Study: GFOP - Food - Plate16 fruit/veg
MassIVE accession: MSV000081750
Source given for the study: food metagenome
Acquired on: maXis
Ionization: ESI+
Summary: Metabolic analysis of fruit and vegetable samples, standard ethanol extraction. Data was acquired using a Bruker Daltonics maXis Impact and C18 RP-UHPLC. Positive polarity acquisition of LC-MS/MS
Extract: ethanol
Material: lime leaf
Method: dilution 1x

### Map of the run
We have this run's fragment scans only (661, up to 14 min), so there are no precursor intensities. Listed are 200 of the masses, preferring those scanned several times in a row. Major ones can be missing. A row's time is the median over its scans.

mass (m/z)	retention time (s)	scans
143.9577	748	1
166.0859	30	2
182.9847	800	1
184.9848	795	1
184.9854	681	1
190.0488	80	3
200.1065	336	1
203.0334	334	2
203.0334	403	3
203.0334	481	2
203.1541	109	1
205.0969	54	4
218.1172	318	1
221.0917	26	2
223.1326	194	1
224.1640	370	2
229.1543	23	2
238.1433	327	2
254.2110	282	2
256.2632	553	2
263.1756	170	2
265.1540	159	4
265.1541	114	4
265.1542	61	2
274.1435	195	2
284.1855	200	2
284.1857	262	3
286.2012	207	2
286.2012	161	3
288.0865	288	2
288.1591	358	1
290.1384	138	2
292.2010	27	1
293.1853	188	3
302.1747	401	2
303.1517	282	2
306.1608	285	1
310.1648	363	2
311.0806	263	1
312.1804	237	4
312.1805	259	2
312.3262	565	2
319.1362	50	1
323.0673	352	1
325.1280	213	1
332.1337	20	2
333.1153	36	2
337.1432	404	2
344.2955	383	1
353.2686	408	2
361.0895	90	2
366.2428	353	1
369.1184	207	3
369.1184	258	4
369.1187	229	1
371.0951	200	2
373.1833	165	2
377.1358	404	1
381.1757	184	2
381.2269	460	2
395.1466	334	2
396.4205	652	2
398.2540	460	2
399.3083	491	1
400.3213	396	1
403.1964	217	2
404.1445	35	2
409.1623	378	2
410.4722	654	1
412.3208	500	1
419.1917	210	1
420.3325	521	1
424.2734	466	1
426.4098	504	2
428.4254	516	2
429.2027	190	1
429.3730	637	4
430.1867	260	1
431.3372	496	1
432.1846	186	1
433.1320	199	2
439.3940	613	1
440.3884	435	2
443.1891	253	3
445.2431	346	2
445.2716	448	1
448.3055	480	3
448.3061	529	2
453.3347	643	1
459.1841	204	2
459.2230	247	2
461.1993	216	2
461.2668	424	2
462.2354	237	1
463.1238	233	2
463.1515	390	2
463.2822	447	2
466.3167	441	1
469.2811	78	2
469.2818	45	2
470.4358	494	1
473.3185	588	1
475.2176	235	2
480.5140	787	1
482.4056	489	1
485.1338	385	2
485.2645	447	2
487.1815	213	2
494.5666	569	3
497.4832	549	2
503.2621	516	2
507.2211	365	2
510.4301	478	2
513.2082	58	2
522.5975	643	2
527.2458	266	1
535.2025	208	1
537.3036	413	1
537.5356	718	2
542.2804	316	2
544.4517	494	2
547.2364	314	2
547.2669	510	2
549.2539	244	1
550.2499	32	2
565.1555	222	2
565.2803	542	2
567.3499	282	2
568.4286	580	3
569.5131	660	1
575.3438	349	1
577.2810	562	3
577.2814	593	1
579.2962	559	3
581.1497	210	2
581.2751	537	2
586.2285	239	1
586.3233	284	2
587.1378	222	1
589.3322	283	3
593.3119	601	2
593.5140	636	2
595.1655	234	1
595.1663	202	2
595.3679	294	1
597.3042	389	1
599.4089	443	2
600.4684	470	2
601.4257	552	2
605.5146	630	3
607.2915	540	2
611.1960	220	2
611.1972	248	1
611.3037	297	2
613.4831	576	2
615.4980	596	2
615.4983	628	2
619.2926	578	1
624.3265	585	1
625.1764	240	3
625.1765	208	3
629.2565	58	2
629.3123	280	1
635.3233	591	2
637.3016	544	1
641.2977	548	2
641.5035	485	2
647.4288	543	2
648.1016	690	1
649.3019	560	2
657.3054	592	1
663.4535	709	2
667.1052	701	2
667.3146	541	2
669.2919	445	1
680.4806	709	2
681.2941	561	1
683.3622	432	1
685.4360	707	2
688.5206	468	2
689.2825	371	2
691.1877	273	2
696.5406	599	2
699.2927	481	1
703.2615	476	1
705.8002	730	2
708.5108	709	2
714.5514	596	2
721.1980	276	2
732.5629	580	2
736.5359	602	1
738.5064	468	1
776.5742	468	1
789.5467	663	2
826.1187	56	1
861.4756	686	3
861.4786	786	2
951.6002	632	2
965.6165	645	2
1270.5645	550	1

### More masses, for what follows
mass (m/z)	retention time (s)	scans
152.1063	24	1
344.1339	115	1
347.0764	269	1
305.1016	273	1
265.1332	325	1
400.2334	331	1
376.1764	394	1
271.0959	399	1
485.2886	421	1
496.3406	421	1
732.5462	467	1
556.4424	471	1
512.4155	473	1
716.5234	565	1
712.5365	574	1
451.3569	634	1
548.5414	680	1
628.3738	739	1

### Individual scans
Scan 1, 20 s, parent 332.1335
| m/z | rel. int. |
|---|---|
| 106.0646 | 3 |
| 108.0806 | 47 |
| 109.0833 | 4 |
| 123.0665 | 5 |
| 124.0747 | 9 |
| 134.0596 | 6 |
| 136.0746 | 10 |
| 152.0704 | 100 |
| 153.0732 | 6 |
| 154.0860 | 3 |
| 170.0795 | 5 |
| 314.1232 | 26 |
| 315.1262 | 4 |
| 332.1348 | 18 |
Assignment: [M+H]+ of C14H21NO8; a weak lead is Pyridoxine + O-Hex, Cc1ncc(COC2OC(CO)C(O)C(O)C2O)c(CO)c1O or something close to it. Class: Pyridines and derivatives.
Structure candidates for C14H21NO8 [M+H]+, most likely first:
Pyridoxine + O-Hex, Cc1ncc(COC2OC(CO)C(O)C(O)C2O)c(CO)c1O (24%)
Cc1ncc(COCC2OC(O)C(O)C(O)C2O)c(CO)c1O (6%)
Cc1ncc(COC2(CO)OC(CO)C(O)C2O)c(CO)c1O (4%)
none of these (66%)
Fragment ions:
108.0806 C7H10N+
124.0747 C7H10NO+
134.0596 C8H8NO+
136.0746 C8H10NO+
152.0704 C8H10NO2+
314.1232 C14H20NO7+ loss of H2O
332.1348 C14H22NO8+ precursor

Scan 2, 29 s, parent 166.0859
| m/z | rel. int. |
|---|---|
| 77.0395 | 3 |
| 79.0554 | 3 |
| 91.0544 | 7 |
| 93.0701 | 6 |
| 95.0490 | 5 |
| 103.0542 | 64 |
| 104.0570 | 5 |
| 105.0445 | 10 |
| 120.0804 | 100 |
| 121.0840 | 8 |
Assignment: Phenylalanine, C9H11NO2, [M+H]+, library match (level 2). SMILES NC(Cc1ccccc1)C(=O)O.
Fragment ions:
91.0544 C7H7+ benzyl/tropylium
93.0701 C7H9+ (*Cc1ccccc1)
95.0490 C6H7O+ loss of C3H5NO
103.0542 C8H7+ loss of CH5NO2
120.0804 C8H10N+ phenylalanine immonium

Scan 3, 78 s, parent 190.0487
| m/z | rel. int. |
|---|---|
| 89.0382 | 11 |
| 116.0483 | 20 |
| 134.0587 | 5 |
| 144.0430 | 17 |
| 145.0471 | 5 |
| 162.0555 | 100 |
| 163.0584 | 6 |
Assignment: Putatively Kynurenic acid (C10H7NO3, [M+H]+): O=C(O)c1cc(=O)c2ccccc2[nH]1 Could also be 1-oxo-1,2-dihydroisoquinoline-3-carboxylic acid (O=C(O)c1cc2ccccc2c(=O)[nH]1). Class: Quinolines and derivatives.
Fragment ions:
89.0382 C7H5+
116.0483 C8H6N+ loss of C2H2O3
162.0555 C9H8NO2+ loss of CO

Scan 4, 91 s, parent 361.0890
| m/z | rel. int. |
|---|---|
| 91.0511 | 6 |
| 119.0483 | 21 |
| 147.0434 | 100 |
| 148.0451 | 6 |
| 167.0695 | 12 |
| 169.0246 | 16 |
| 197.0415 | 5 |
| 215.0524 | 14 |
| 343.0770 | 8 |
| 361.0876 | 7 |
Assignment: C16H18O8, [M+Na]+: 1,3,4-trihydroxy-5-[(E)-3-(4-hydroxyphenyl)prop-2-enoyl]oxycyclohexane-1-carboxylic acid or an isomer (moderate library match). c1cc(C=CC(=O)OC2CC(O)(C(=O)O)CC(O)C2O)ccc1O.
Fragment ions:
119.0483 C8H7O+
147.0434 C9H7O2+
169.0246 C9H6NaO2+
197.0415 C7H10NaO5+
215.0524 C7H12NaO6+
343.0770 C16H16NaO7+ loss of H2O
361.0876 C16H18NaO8+ precursor

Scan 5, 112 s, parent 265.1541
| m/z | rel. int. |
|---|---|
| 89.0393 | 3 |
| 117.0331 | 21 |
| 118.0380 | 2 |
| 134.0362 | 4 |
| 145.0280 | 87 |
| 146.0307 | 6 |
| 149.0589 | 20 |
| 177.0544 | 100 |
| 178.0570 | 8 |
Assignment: Neutral formula C14H20N2O3 ([M+H]+); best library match Feruloylputrescine, SMILES COc1cc(C=CC(=O)NCCCCN)ccc1O.
Fragment ions:
89.0393 C7H5+
117.0331 C8H5O+
145.0280 C9H5O2+
149.0589 C9H9O2+ (*C=Cc1ccc(O)c(OC)c1)
177.0544 C10H9O3+ feruloyl acylium

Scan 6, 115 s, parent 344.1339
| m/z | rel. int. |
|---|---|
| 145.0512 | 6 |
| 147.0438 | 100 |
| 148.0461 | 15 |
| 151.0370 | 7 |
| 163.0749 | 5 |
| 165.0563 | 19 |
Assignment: [M+NH4]+ of C15H18O8; a weak lead is Coumaroyl Hexoside, O=C(C=Cc1ccc(O)cc1)OC1OC(CO)C(O)C(O)C1O or something close to it.
Fragment ions:
147.0438 C9H7O2+
163.0749 C10H11O2+
165.0563 C12H7N+•

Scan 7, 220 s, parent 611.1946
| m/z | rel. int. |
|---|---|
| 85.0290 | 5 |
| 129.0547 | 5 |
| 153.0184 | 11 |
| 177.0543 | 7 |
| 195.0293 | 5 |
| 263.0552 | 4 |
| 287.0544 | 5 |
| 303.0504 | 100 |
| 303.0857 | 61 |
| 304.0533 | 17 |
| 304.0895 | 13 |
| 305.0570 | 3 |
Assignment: [M+H]+ of C28H34O15: Hesperidin, COc1ccc(C2CC(=O)c3c(O)cc(OC4OC(COC5OC(C)C(O)C(O)C5O)C(O)C(O)C4O)cc3O2)cc1O, or an isomer much like it. Class: Flavonoids.
Structure candidates for C28H34O15 [M+H]+, most likely first:
Hesperidin, COc1ccc(C2CC(=O)c3c(O)cc(OC4OC(COC5OC(C)C(O)C(O)C5O)C(O)C(O)C4O)cc3O2)cc1O (28%)
Neohesperidin, COc1ccc(C2CC(=O)c3c(O)cc(OC4OC(CO)C(O)C(O)C4OC4OC(C)C(O)C(O)C4O)cc3O2)cc1O (5%)
Clematin, COc1cc(C2CC(=O)c3c(O)cc(OC4OC(COC5OC(C)C(O)C(O)C5O)C(O)C(O)C4O)cc3O2)ccc1O (5%)
none of these (62%)
Fragment ions:
85.0290 C4H5O2+
129.0547 C6H9O3+
153.0184 C7H5O4+
177.0543 C10H9O3+
195.0293 C9H7O5+
287.0544 C15H11O6+
303.0504 C15H11O7+
303.0857 C16H15O6+

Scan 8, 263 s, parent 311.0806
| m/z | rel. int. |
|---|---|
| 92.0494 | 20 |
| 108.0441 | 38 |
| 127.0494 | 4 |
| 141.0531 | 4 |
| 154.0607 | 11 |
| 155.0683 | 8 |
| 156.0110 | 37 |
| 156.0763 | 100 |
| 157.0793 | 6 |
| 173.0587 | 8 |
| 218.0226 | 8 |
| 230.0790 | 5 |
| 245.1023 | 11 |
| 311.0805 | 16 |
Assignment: Likely Sulfadimethoxine, COc1cc(NS(=O)(=O)c2ccc(N)cc2)nc(OC)n1 (C12H14N4O4S, [M+H]+).
Structure candidates for C12H14N4O4S [M+H]+, most likely first:
Sulfadimethoxine, COc1cc(NS(=O)(=O)c2ccc(N)cc2)nc(OC)n1 (79%)
sulphamoprine, COc1cc(OC)nc(NS(=O)(=O)c2ccc(N)cc2)n1 (9%)
Sulfadoxine, COc1ncnc(NS(=O)(=O)c2ccc(N)cc2)c1OC (5%)
none of these (7%)
Fragment ions:
92.0494 C6H6N+ (*c1ccc(N)cc1)
108.0441 C6H6NO+
154.0607 C6H8N3O2+ (*Nc1cc(OC)nc(OC)n1)
156.0110 C6H6NO2S+ (*S(=O)(=O)c1ccc(N)cc1)
156.0763 C6H10N3O2+ (*Nc1cc(OC)nc(OC)n1)
218.0226 C6H8N3O4S+ (*S(=O)(=O)Nc1cc(OC)nc(OC)n1)
245.1023 C12H13N4O2+ loss of H2O2S
311.0805 C12H15N4O4S+ precursor

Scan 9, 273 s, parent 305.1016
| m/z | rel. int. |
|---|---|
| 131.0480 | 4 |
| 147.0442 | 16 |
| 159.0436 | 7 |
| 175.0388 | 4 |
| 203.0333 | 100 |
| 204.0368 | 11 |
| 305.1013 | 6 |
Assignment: Oxypeucedanin, C16H16O6, [M+H]+, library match (level 2). SMILES CC(C)(O)C(O)COc1c2ccoc2cc2oc(=O)ccc12. Compound class: Phenylpropanoids and polyketides > Coumarins and derivatives.
Fragment ions:
131.0480 C9H7O+
147.0442 C9H7O2+
159.0436 C10H7O2+
175.0388 C10H7O3+
203.0333 C11H7O4+ (*Oc1c2ccoc2cc2oc(=O)ccc12)
305.1013 C16H17O6+ precursor

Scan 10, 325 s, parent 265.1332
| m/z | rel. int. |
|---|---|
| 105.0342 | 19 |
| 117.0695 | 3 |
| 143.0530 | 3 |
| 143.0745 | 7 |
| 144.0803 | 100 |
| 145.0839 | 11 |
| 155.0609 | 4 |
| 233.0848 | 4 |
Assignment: Likely N-[2-(1H-indol-3-yl)ethyl]benzamide, O=C(NCCc1c[nH]c2ccccc12)c1ccccc1 (C17H16N2O, [M+H]+). Class: Indoles and derivatives.
Structure candidates for C17H16N2O [M+H]+, most likely first:
N-[2-(1H-indol-3-yl)ethyl]benzamide, O=C(NCCc1c[nH]c2ccccc12)c1ccccc1 (73%)
none of these (27%)
Fragment ions:
105.0342 C7H5O+ benzoyl
144.0803 C10H10N+ (*CCc1c[nH]c2ccccc12)
155.0609 C10H7N2+

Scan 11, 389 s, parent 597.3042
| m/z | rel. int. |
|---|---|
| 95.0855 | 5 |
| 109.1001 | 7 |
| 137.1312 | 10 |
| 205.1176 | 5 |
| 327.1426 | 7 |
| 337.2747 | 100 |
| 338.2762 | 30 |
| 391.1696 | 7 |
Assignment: Tentatively the lipid LPI 18:2 (C27H49O12P, [M+H]+).
Fragment ions:
95.0855 C7H11+
109.1001 C8H13+
137.1312 C10H17+
327.1426 C16H23O7+
337.2747 C21H37O3+
391.1696 C14H32O10P+

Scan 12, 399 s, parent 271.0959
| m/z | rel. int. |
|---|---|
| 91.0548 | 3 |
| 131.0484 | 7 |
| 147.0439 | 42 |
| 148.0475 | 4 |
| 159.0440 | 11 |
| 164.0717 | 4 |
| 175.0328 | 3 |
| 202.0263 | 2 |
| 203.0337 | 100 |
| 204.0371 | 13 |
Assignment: [M+H]+ of C16H14O4; best candidate, uncertain: Imperatorin, CC(C)=CCOc1c2occc2cc2ccc(=O)oc12.
Structure candidates for C16H14O4 [M+H]+, most likely first:
Imperatorin, CC(C)=CCOc1c2occc2cc2ccc(=O)oc12 (60%)
isoimperatorin, CC(C)=CCOc1c2ccoc2cc2oc(=O)ccc12 (9%)
9-(2-methylbut-3-en-2-yloxy)furo[3,2-g]chromen-7-one, C=CC(C)(C)Oc1c2occc2cc2ccc(=O)oc12 (9%)
none of these (22%)
Fragment ions:
131.0484 C9H7O+
147.0439 C9H7O2+
159.0440 C10H7O2+
203.0337 C11H7O4+ loss of C5H8

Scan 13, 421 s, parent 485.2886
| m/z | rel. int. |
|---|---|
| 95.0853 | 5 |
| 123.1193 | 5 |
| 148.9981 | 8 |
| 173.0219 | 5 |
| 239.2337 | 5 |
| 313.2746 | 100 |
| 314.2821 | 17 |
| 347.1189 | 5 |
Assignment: Probably LPG 16:0, C22H45O9P, as [M+H]+.
Fragment ions:
95.0853 C7H11+
313.2746 C19H37O3+

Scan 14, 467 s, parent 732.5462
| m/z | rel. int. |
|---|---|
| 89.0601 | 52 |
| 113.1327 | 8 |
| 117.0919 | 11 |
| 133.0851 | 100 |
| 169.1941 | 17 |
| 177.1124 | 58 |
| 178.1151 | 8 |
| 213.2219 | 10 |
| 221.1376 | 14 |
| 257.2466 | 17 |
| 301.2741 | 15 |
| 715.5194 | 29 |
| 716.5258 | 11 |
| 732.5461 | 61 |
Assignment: [M+NH4]+ of C36H74O13; a weak lead is CCCCCCCCCCCCOCCOCCOCCOCCOCCOCCOCCOCCOCCOCCOCCOCCO or something close to it. Class: Organooxygen compounds.
Structure candidates for C36H74O13 [M+NH4]+, most likely first:
CCCCCCCCCCCCOCCOCCOCCOCCOCCOCCOCCOCCOCCOCCOCCOCCO (42%)
none of these (58%)
Fragment ions:
89.0601 C4H9O2+
113.1327 C8H17+
133.0851 C6H13O3+
169.1941 C12H25+
177.1124 C8H17O4+
213.2219 C14H29O+
221.1376 C10H21O5+
257.2466 C16H33O2+
301.2741 C18H37O3+
715.5194 C36H75O13+ loss of NH3
732.5461 C36H78NO13+ precursor

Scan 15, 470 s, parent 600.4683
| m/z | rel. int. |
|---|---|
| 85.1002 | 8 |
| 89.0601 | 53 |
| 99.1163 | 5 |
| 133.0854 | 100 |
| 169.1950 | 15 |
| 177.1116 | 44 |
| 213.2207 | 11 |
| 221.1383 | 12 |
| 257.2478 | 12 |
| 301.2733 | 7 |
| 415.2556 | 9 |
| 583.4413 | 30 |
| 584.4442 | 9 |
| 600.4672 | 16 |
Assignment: [M+NH4]+ of C30H62O10; a weak lead is Polidocanol, CCCCCCCCCCCCOCCOCCOCCOCCOCCOCCOCCOCCOCCO or something close to it.
Fragment ions:
85.1002 C6H13+
89.0601 C4H9O2+
99.1163 C7H15+
133.0854 C6H13O3+
169.1950 C12H25+
177.1116 C8H17O4+
213.2207 C14H29O+
221.1383 C10H21O5+
257.2478 C16H33O2+
301.2733 C18H37O3+
415.2556 C18H39O10+
583.4413 C30H63O10+ loss of NH3
600.4672 C30H66NO10+ precursor

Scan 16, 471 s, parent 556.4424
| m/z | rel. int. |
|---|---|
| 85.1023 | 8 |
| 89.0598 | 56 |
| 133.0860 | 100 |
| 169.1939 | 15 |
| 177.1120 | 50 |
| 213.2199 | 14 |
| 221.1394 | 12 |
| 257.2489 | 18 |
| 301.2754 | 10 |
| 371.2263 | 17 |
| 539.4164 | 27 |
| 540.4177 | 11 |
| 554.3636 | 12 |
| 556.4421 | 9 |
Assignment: [M+NH4]+ of C28H58O9; a weak lead is Octaethylene glycol monododecyl ether, CCCCCCCCCCCCOCCOCCOCCOCCOCCOCCOCCOCCO or something close to it. Class: Organooxygen compounds.
Fragment ions:
89.0598 C4H9O2+
133.0860 C6H13O3+
169.1939 C12H25+
177.1120 C8H17O4+
213.2199 C14H29O+
221.1394 C13H19NO2+•
371.2263 C16H35O9+
539.4164 C28H59O9+ loss of NH3
556.4421 C28H62NO9+ precursor

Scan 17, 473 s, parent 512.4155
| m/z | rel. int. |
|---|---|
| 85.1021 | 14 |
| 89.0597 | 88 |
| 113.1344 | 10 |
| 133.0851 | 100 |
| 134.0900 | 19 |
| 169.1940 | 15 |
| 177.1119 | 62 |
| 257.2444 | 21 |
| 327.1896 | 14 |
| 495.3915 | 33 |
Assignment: [M+NH4]+ of C26H54O8; a weak lead is Dodecylheptaglycol, CCCCCCCCCCCCOCCOCCOCCOCCOCCOCCOCCO or something close to it. Class: Organooxygen compounds.
Fragment ions:
89.0597 C4H9O2+
133.0851 C6H13O3+
169.1940 C12H25+
177.1119 C8H17O4+

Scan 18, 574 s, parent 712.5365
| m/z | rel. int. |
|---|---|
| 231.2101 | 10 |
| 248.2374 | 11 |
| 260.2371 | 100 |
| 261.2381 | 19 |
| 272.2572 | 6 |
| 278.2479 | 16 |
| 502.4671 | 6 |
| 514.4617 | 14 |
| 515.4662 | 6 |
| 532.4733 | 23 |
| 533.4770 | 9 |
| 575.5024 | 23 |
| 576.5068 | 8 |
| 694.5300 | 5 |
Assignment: Tentatively the lipid HexCer 34:3;O3 (C40H73NO9, [M+H]+).
Fragment ions:
231.2101 C17H27+
248.2374 C17H30N+
260.2371 C18H30N+
272.2572 C16H34NO2+
278.2479 C18H32NO+
514.4617 C34H60NO2+
532.4733 C34H62NO3+
575.5024 C37H67O4+

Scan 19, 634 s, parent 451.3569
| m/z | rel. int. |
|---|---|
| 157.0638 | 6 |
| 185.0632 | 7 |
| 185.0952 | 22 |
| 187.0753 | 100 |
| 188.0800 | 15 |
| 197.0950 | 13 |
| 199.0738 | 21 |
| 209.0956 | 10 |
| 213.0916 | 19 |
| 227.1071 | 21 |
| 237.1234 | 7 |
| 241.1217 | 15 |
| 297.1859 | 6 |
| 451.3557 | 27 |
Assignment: [M+H]+ of C31H46O2; a weak lead is Phylloquinone, CC(=CCC1=C(C)C(=O)c2ccccc2C1=O)CCCC(C)CCCC(C)CCCC(C)C or something close to it. Class: Prenol lipids.
Structure candidates, most likely first:
Phylloquinone, CC(=CCC1=C(C)C(=O)c2ccccc2C1=O)CCCC(C)CCCC(C)CCCC(C)C as [M+H]+ (46%)
Cc1c2c(c3ccccc3c1O)OC(C)(CCCC(C)CCCC(C)CCCC(C)C)C=C2 as [M+H]+ (12%)
2-Hydroxy-vitamin K, CC(=CCC1C(=O)c2ccccc2C(=O)C1(C)O)CCCC(C)CCCC(C)CCCC(C)C as [M+H-H2O]+ (4%)
3-hydroxy-2-methyl-3-phytyl-2,3-dihydro-1,4-naphthoquinone, CC(=CCC1(O)C(=O)c2ccccc2C(=O)C1C)CCCC(C)CCCC(C)CCCC(C)C as [M+H-H2O]+ (3%)
none of these (35%)
Fragment ions:
157.0638 C11H9O+
185.0952 C13H13O+
187.0753 C12H11O2+
197.0950 C14H13O+
199.0738 C13H11O2+
209.0956 C15H13O+
213.0916 C14H13O2+
227.1071 C15H15O2+
241.1217 C16H17O2+
297.1859 C20H25O2+
451.3557 C31H47O2+ precursor

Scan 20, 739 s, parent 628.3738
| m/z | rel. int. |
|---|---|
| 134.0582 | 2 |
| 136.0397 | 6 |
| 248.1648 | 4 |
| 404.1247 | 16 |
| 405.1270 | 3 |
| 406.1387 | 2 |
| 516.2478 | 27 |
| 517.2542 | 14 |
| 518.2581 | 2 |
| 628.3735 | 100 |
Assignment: [M+H]+ of C38H49N3O5. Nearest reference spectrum Bemotrizinol, CCCCC(CC)COc1ccc(-c2nc(-c3ccc(OC)cc3)nc(-c3ccc(OCC(CC)CCCC)cc3O)n2)c(O)c1; the fit is partial, so an isomer is as likely. Class: Benzenoids > Phenol ethers.
Fragment ions:
136.0397 C7H6NO2+
248.1648 C15H22NO2+
404.1247 C22H18N3O5+
516.2478 C30H34N3O5+
628.3735 C38H50N3O5+ precursor

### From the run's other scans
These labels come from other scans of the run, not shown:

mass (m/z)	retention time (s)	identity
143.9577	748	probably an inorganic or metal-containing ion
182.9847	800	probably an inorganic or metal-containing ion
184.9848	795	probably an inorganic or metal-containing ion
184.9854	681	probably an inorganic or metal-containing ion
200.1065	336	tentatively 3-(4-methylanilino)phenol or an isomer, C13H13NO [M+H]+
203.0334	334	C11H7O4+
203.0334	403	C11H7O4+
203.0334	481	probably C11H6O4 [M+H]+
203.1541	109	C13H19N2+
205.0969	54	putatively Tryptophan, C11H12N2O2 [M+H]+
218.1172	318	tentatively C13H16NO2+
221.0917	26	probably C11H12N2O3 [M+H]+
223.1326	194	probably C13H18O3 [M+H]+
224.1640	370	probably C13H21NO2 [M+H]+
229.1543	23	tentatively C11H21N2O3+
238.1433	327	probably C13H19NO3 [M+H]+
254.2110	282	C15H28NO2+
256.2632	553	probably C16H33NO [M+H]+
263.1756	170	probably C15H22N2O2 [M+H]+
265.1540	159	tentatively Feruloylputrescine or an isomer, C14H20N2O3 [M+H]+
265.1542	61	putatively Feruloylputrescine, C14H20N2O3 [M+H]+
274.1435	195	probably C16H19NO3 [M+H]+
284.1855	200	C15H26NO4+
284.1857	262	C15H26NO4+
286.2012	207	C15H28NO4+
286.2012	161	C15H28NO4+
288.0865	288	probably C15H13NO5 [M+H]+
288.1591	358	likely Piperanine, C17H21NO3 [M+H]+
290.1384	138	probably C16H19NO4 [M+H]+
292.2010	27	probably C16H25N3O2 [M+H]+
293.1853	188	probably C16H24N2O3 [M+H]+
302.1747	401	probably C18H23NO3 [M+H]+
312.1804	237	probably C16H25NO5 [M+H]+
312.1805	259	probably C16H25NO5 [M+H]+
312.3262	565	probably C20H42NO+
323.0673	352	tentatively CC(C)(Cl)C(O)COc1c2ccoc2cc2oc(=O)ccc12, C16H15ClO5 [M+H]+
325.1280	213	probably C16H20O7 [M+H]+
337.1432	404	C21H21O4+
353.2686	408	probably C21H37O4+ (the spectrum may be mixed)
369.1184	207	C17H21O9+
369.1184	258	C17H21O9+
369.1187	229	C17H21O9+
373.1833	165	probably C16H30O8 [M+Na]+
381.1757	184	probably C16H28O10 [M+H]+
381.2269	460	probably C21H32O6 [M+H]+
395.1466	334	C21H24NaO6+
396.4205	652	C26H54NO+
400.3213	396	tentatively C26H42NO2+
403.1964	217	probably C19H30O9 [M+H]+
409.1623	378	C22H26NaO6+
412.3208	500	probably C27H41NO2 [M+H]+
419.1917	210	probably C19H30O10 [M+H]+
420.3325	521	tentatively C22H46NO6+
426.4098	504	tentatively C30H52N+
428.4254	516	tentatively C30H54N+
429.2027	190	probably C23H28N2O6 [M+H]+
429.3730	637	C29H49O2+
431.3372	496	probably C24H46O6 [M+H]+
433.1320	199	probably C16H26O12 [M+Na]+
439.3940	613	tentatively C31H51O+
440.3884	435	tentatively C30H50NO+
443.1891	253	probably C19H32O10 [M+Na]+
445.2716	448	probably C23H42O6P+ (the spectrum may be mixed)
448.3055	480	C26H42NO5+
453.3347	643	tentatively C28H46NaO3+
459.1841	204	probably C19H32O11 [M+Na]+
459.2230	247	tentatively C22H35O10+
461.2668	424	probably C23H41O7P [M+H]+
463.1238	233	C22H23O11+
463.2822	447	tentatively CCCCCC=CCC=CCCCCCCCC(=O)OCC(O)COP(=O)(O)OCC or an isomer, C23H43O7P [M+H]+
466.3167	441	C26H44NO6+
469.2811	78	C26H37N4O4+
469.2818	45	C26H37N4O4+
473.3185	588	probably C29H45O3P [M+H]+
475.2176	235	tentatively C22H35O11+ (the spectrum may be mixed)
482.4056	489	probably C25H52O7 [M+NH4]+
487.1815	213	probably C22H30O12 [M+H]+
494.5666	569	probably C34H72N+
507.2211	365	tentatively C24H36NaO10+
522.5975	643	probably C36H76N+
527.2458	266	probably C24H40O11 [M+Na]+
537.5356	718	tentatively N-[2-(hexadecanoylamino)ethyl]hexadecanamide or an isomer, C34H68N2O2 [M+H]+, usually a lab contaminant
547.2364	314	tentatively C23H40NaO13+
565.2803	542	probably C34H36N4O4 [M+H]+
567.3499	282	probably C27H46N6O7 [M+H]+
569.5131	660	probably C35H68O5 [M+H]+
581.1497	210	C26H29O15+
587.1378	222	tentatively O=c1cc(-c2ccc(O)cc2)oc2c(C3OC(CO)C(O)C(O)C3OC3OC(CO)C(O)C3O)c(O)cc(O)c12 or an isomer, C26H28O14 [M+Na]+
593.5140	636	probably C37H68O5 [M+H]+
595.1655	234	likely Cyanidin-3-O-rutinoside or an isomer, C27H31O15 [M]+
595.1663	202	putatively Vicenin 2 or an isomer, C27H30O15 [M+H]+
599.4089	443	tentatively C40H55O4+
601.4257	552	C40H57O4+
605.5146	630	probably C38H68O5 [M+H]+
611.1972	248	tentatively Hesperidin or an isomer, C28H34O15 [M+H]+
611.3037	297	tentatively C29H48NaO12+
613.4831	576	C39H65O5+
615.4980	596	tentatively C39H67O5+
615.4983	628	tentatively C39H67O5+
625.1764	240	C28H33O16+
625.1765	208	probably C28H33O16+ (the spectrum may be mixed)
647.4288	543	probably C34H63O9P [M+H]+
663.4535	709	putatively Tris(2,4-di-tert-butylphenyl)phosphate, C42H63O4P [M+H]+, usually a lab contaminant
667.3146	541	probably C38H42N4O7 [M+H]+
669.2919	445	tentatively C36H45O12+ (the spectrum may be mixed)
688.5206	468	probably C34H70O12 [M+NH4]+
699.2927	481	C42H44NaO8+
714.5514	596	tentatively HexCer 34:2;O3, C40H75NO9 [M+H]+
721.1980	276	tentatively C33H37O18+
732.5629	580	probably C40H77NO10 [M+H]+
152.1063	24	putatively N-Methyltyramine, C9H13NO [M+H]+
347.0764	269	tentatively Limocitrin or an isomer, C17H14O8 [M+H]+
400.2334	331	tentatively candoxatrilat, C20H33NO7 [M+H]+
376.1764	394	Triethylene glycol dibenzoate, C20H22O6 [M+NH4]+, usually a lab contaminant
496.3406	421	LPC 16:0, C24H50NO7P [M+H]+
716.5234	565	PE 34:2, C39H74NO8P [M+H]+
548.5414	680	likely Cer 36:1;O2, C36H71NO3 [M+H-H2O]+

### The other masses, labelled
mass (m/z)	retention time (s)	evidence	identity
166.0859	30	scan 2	putatively Phenylalanine, C9H11NO2 [M+H]+
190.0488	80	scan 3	putatively Kynurenic acid or an isomer, C10H7NO3 [M+H]+
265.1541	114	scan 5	putatively Feruloylputrescine, C14H20N2O3 [M+H]+
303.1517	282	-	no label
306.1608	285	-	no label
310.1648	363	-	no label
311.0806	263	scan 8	likely Sulfadimethoxine, C12H14N4O4S [M+H]+, often an added standard
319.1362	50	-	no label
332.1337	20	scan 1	tentatively Pyridoxine + O-Hex or an isomer, C14H21NO8 [M+H]+
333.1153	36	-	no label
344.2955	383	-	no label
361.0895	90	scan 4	tentatively 1,3,4-trihydroxy-5-[(E)-3-(4-hydroxyphenyl)prop-2-enoyl]oxycyclohexane-1-carboxylic acid or an isomer, C16H18O8 [M+Na]+
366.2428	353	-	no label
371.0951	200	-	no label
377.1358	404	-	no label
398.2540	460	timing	probably [M+NH4]+ of the molecule that gives 381.2269 (C21H32O6)
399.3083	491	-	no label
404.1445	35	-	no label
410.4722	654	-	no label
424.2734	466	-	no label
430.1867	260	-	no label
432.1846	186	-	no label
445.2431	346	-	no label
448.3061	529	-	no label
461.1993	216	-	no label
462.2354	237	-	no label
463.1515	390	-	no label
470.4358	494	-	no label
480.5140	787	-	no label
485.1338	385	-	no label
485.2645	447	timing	probably [M+Na]+ of the molecule that gives 463.2822 (tentatively CCCCCC=CCC=CCCCCCCCC(=O)OCC(O)COP(=O)(O)OCC or an isomer)
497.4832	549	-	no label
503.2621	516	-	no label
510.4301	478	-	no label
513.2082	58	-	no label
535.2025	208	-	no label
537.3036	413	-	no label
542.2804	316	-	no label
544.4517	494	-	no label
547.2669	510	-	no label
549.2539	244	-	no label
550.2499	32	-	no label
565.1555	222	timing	probably [M+H]+ of the molecule that gives 587.1378 (C26H28O14)
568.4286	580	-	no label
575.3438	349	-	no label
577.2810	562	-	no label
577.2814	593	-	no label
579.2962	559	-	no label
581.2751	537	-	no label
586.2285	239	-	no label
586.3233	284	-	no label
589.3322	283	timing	probably [M+Na]+ of the molecule that gives 567.3499 (C27H46N6O7)
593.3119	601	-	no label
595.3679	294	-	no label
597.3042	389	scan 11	tentatively LPI 18:2, C27H49O12P [M+H]+
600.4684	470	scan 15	tentatively Polidocanol or an isomer, C30H62O10 [M+NH4]+, usually a lab contaminant
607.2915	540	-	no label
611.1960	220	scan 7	Hesperidin or an isomer, C28H34O15 [M+H]+
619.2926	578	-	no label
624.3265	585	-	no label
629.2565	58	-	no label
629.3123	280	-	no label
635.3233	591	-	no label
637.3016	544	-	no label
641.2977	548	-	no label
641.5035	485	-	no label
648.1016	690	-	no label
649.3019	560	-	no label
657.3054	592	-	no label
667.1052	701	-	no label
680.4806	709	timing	probably [M+NH4]+ of the molecule that gives 663.4535 (putatively Tris(2,4-di-tert-butylphenyl)phosphate), usually a lab contaminant
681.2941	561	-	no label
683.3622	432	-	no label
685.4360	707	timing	probably [M+Na]+ of the molecule that gives 663.4535 (putatively Tris(2,4-di-tert-butylphenyl)phosphate), usually a lab contaminant
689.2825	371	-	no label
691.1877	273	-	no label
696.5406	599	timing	probably [M+H-H2O]+ of the molecule that gives 714.5514 (tentatively HexCer 34:2;O3)
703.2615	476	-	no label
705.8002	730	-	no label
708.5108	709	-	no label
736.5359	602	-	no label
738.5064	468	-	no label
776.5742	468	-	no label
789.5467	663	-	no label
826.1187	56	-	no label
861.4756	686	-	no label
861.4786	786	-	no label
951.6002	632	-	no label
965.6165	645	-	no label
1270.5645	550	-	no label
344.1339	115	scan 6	tentatively Coumaroyl Hexoside or an isomer, C15H18O8 [M+NH4]+
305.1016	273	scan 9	putatively Oxypeucedanin, C16H16O6 [M+H]+
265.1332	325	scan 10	likely N-[2-(1H-indol-3-yl)ethyl]benzamide, C17H16N2O [M+H]+
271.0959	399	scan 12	tentatively Imperatorin, C16H14O4 [M+H]+
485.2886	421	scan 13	likely LPG 16:0, C22H45O9P [M+H]+
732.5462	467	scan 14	tentatively CCCCCCCCCCCCOCCOCCOCCOCCOCCOCCOCCOCCOCCOCCOCCOCCO or an isomer, C36H74O13 [M+NH4]+, usually a lab contaminant
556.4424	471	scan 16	tentatively Octaethylene glycol monododecyl ether or an isomer, C28H58O9 [M+NH4]+, usually a lab contaminant
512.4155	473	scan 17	tentatively Dodecylheptaglycol or an isomer, C26H54O8 [M+NH4]+, usually a lab contaminant
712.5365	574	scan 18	tentatively HexCer 34:3;O3, C40H73NO9 [M+H]+
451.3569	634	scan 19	tentatively Phylloquinone or an isomer, C31H46O2 [M+H]+
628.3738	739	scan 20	tentatively Bemotrizinol or an isomer, C38H49N3O5 [M+H]+, usually a lab contaminant

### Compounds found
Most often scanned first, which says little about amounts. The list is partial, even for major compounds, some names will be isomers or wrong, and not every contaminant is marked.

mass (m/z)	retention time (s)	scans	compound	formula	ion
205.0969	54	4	putatively Tryptophan	C11H12N2O2	[M+H]+
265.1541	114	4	putatively Feruloylputrescine	C14H20N2O3	[M+H]+
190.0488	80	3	putatively Kynurenic acid or an isomer	C10H7NO3	[M+H]+
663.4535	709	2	putatively Tris(2,4-di-tert-butylphenyl)phosphate, usually a lab contaminant	C42H63O4P	[M+H]+
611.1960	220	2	Hesperidin or an isomer	C28H34O15	[M+H]+
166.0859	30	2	putatively Phenylalanine	C9H11NO2	[M+H]+
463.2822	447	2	tentatively CCCCCC=CCC=CCCCCCCCC(=O)OCC(O)COP(=O)(O)OCC or an isomer	C23H43O7P	[M+H]+
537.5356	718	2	tentatively N-[2-(hexadecanoylamino)ethyl]hexadecanamide or an isomer, usually a lab contaminant	C34H68N2O2	[M+H]+
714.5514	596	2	tentatively HexCer 34:2;O3	C40H75NO9	[M+H]+
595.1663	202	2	putatively Vicenin 2 or an isomer	C27H30O15	[M+H]+
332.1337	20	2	tentatively Pyridoxine + O-Hex or an isomer	C14H21NO8	[M+H]+
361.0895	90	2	tentatively 1,3,4-trihydroxy-5-[(E)-3-(4-hydroxyphenyl)prop-2-enoyl]oxycyclohexane-1-carboxylic acid or an isomer	C16H18O8	[M+Na]+
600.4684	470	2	tentatively Polidocanol or an isomer, usually a lab contaminant	C30H62O10	[M+NH4]+
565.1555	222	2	tentatively O=c1cc(-c2ccc(O)cc2)oc2c(C3OC(CO)C(O)C(O)C3OC3OC(CO)C(O)C3O)c(O)cc(O)c12 or an isomer	C26H28O14	probably [M+H]+
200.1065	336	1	tentatively 3-(4-methylanilino)phenol or an isomer	C13H13NO	[M+H]+
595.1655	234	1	likely Cyanidin-3-O-rutinoside or an isomer	C27H31O15	[M]+
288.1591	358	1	likely Piperanine	C17H21NO3	[M+H]+
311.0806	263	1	likely Sulfadimethoxine, often an added standard	C12H14N4O4S	[M+H]+
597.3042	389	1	tentatively LPI 18:2	C27H49O12P	[M+H]+
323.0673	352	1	tentatively CC(C)(Cl)C(O)COc1c2ccoc2cc2oc(=O)ccc12	C16H15ClO5	[M+H]+
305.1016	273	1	putatively Oxypeucedanin	C16H16O6	[M+H]+
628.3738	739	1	tentatively Bemotrizinol or an isomer, usually a lab contaminant	C38H49N3O5	[M+H]+
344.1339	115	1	tentatively Coumaroyl Hexoside or an isomer	C15H18O8	[M+NH4]+
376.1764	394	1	Triethylene glycol dibenzoate, usually a lab contaminant	C20H22O6	[M+NH4]+
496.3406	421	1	LPC 16:0	C24H50NO7P	[M+H]+
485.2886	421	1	likely LPG 16:0	C22H45O9P	[M+H]+
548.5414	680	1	likely Cer 36:1;O2	C36H71NO3	[M+H-H2O]+
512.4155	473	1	tentatively Dodecylheptaglycol or an isomer, usually a lab contaminant	C26H54O8	[M+NH4]+
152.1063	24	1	putatively N-Methyltyramine	C9H13NO	[M+H]+
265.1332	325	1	likely N-[2-(1H-indol-3-yl)ethyl]benzamide	C17H16N2O	[M+H]+
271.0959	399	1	tentatively Imperatorin	C16H14O4	[M+H]+
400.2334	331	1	tentatively candoxatrilat	C20H33NO7	[M+H]+
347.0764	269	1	tentatively Limocitrin or an isomer	C17H14O8	[M+H]+
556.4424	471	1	tentatively Octaethylene glycol monododecyl ether or an isomer, usually a lab contaminant	C28H58O9	[M+NH4]+
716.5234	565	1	PE 34:2	C39H74NO8P	[M+H]+
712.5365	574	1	tentatively HexCer 34:3;O3	C40H73NO9	[M+H]+
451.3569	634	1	tentatively Phylloquinone or an isomer	C31H46O2	[M+H]+
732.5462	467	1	tentatively CCCCCCCCCCCCOCCOCCOCCOCCOCCOCCOCCOCCOCCOCCOCCOCCO or an isomer, usually a lab contaminant	C36H74O13	[M+NH4]+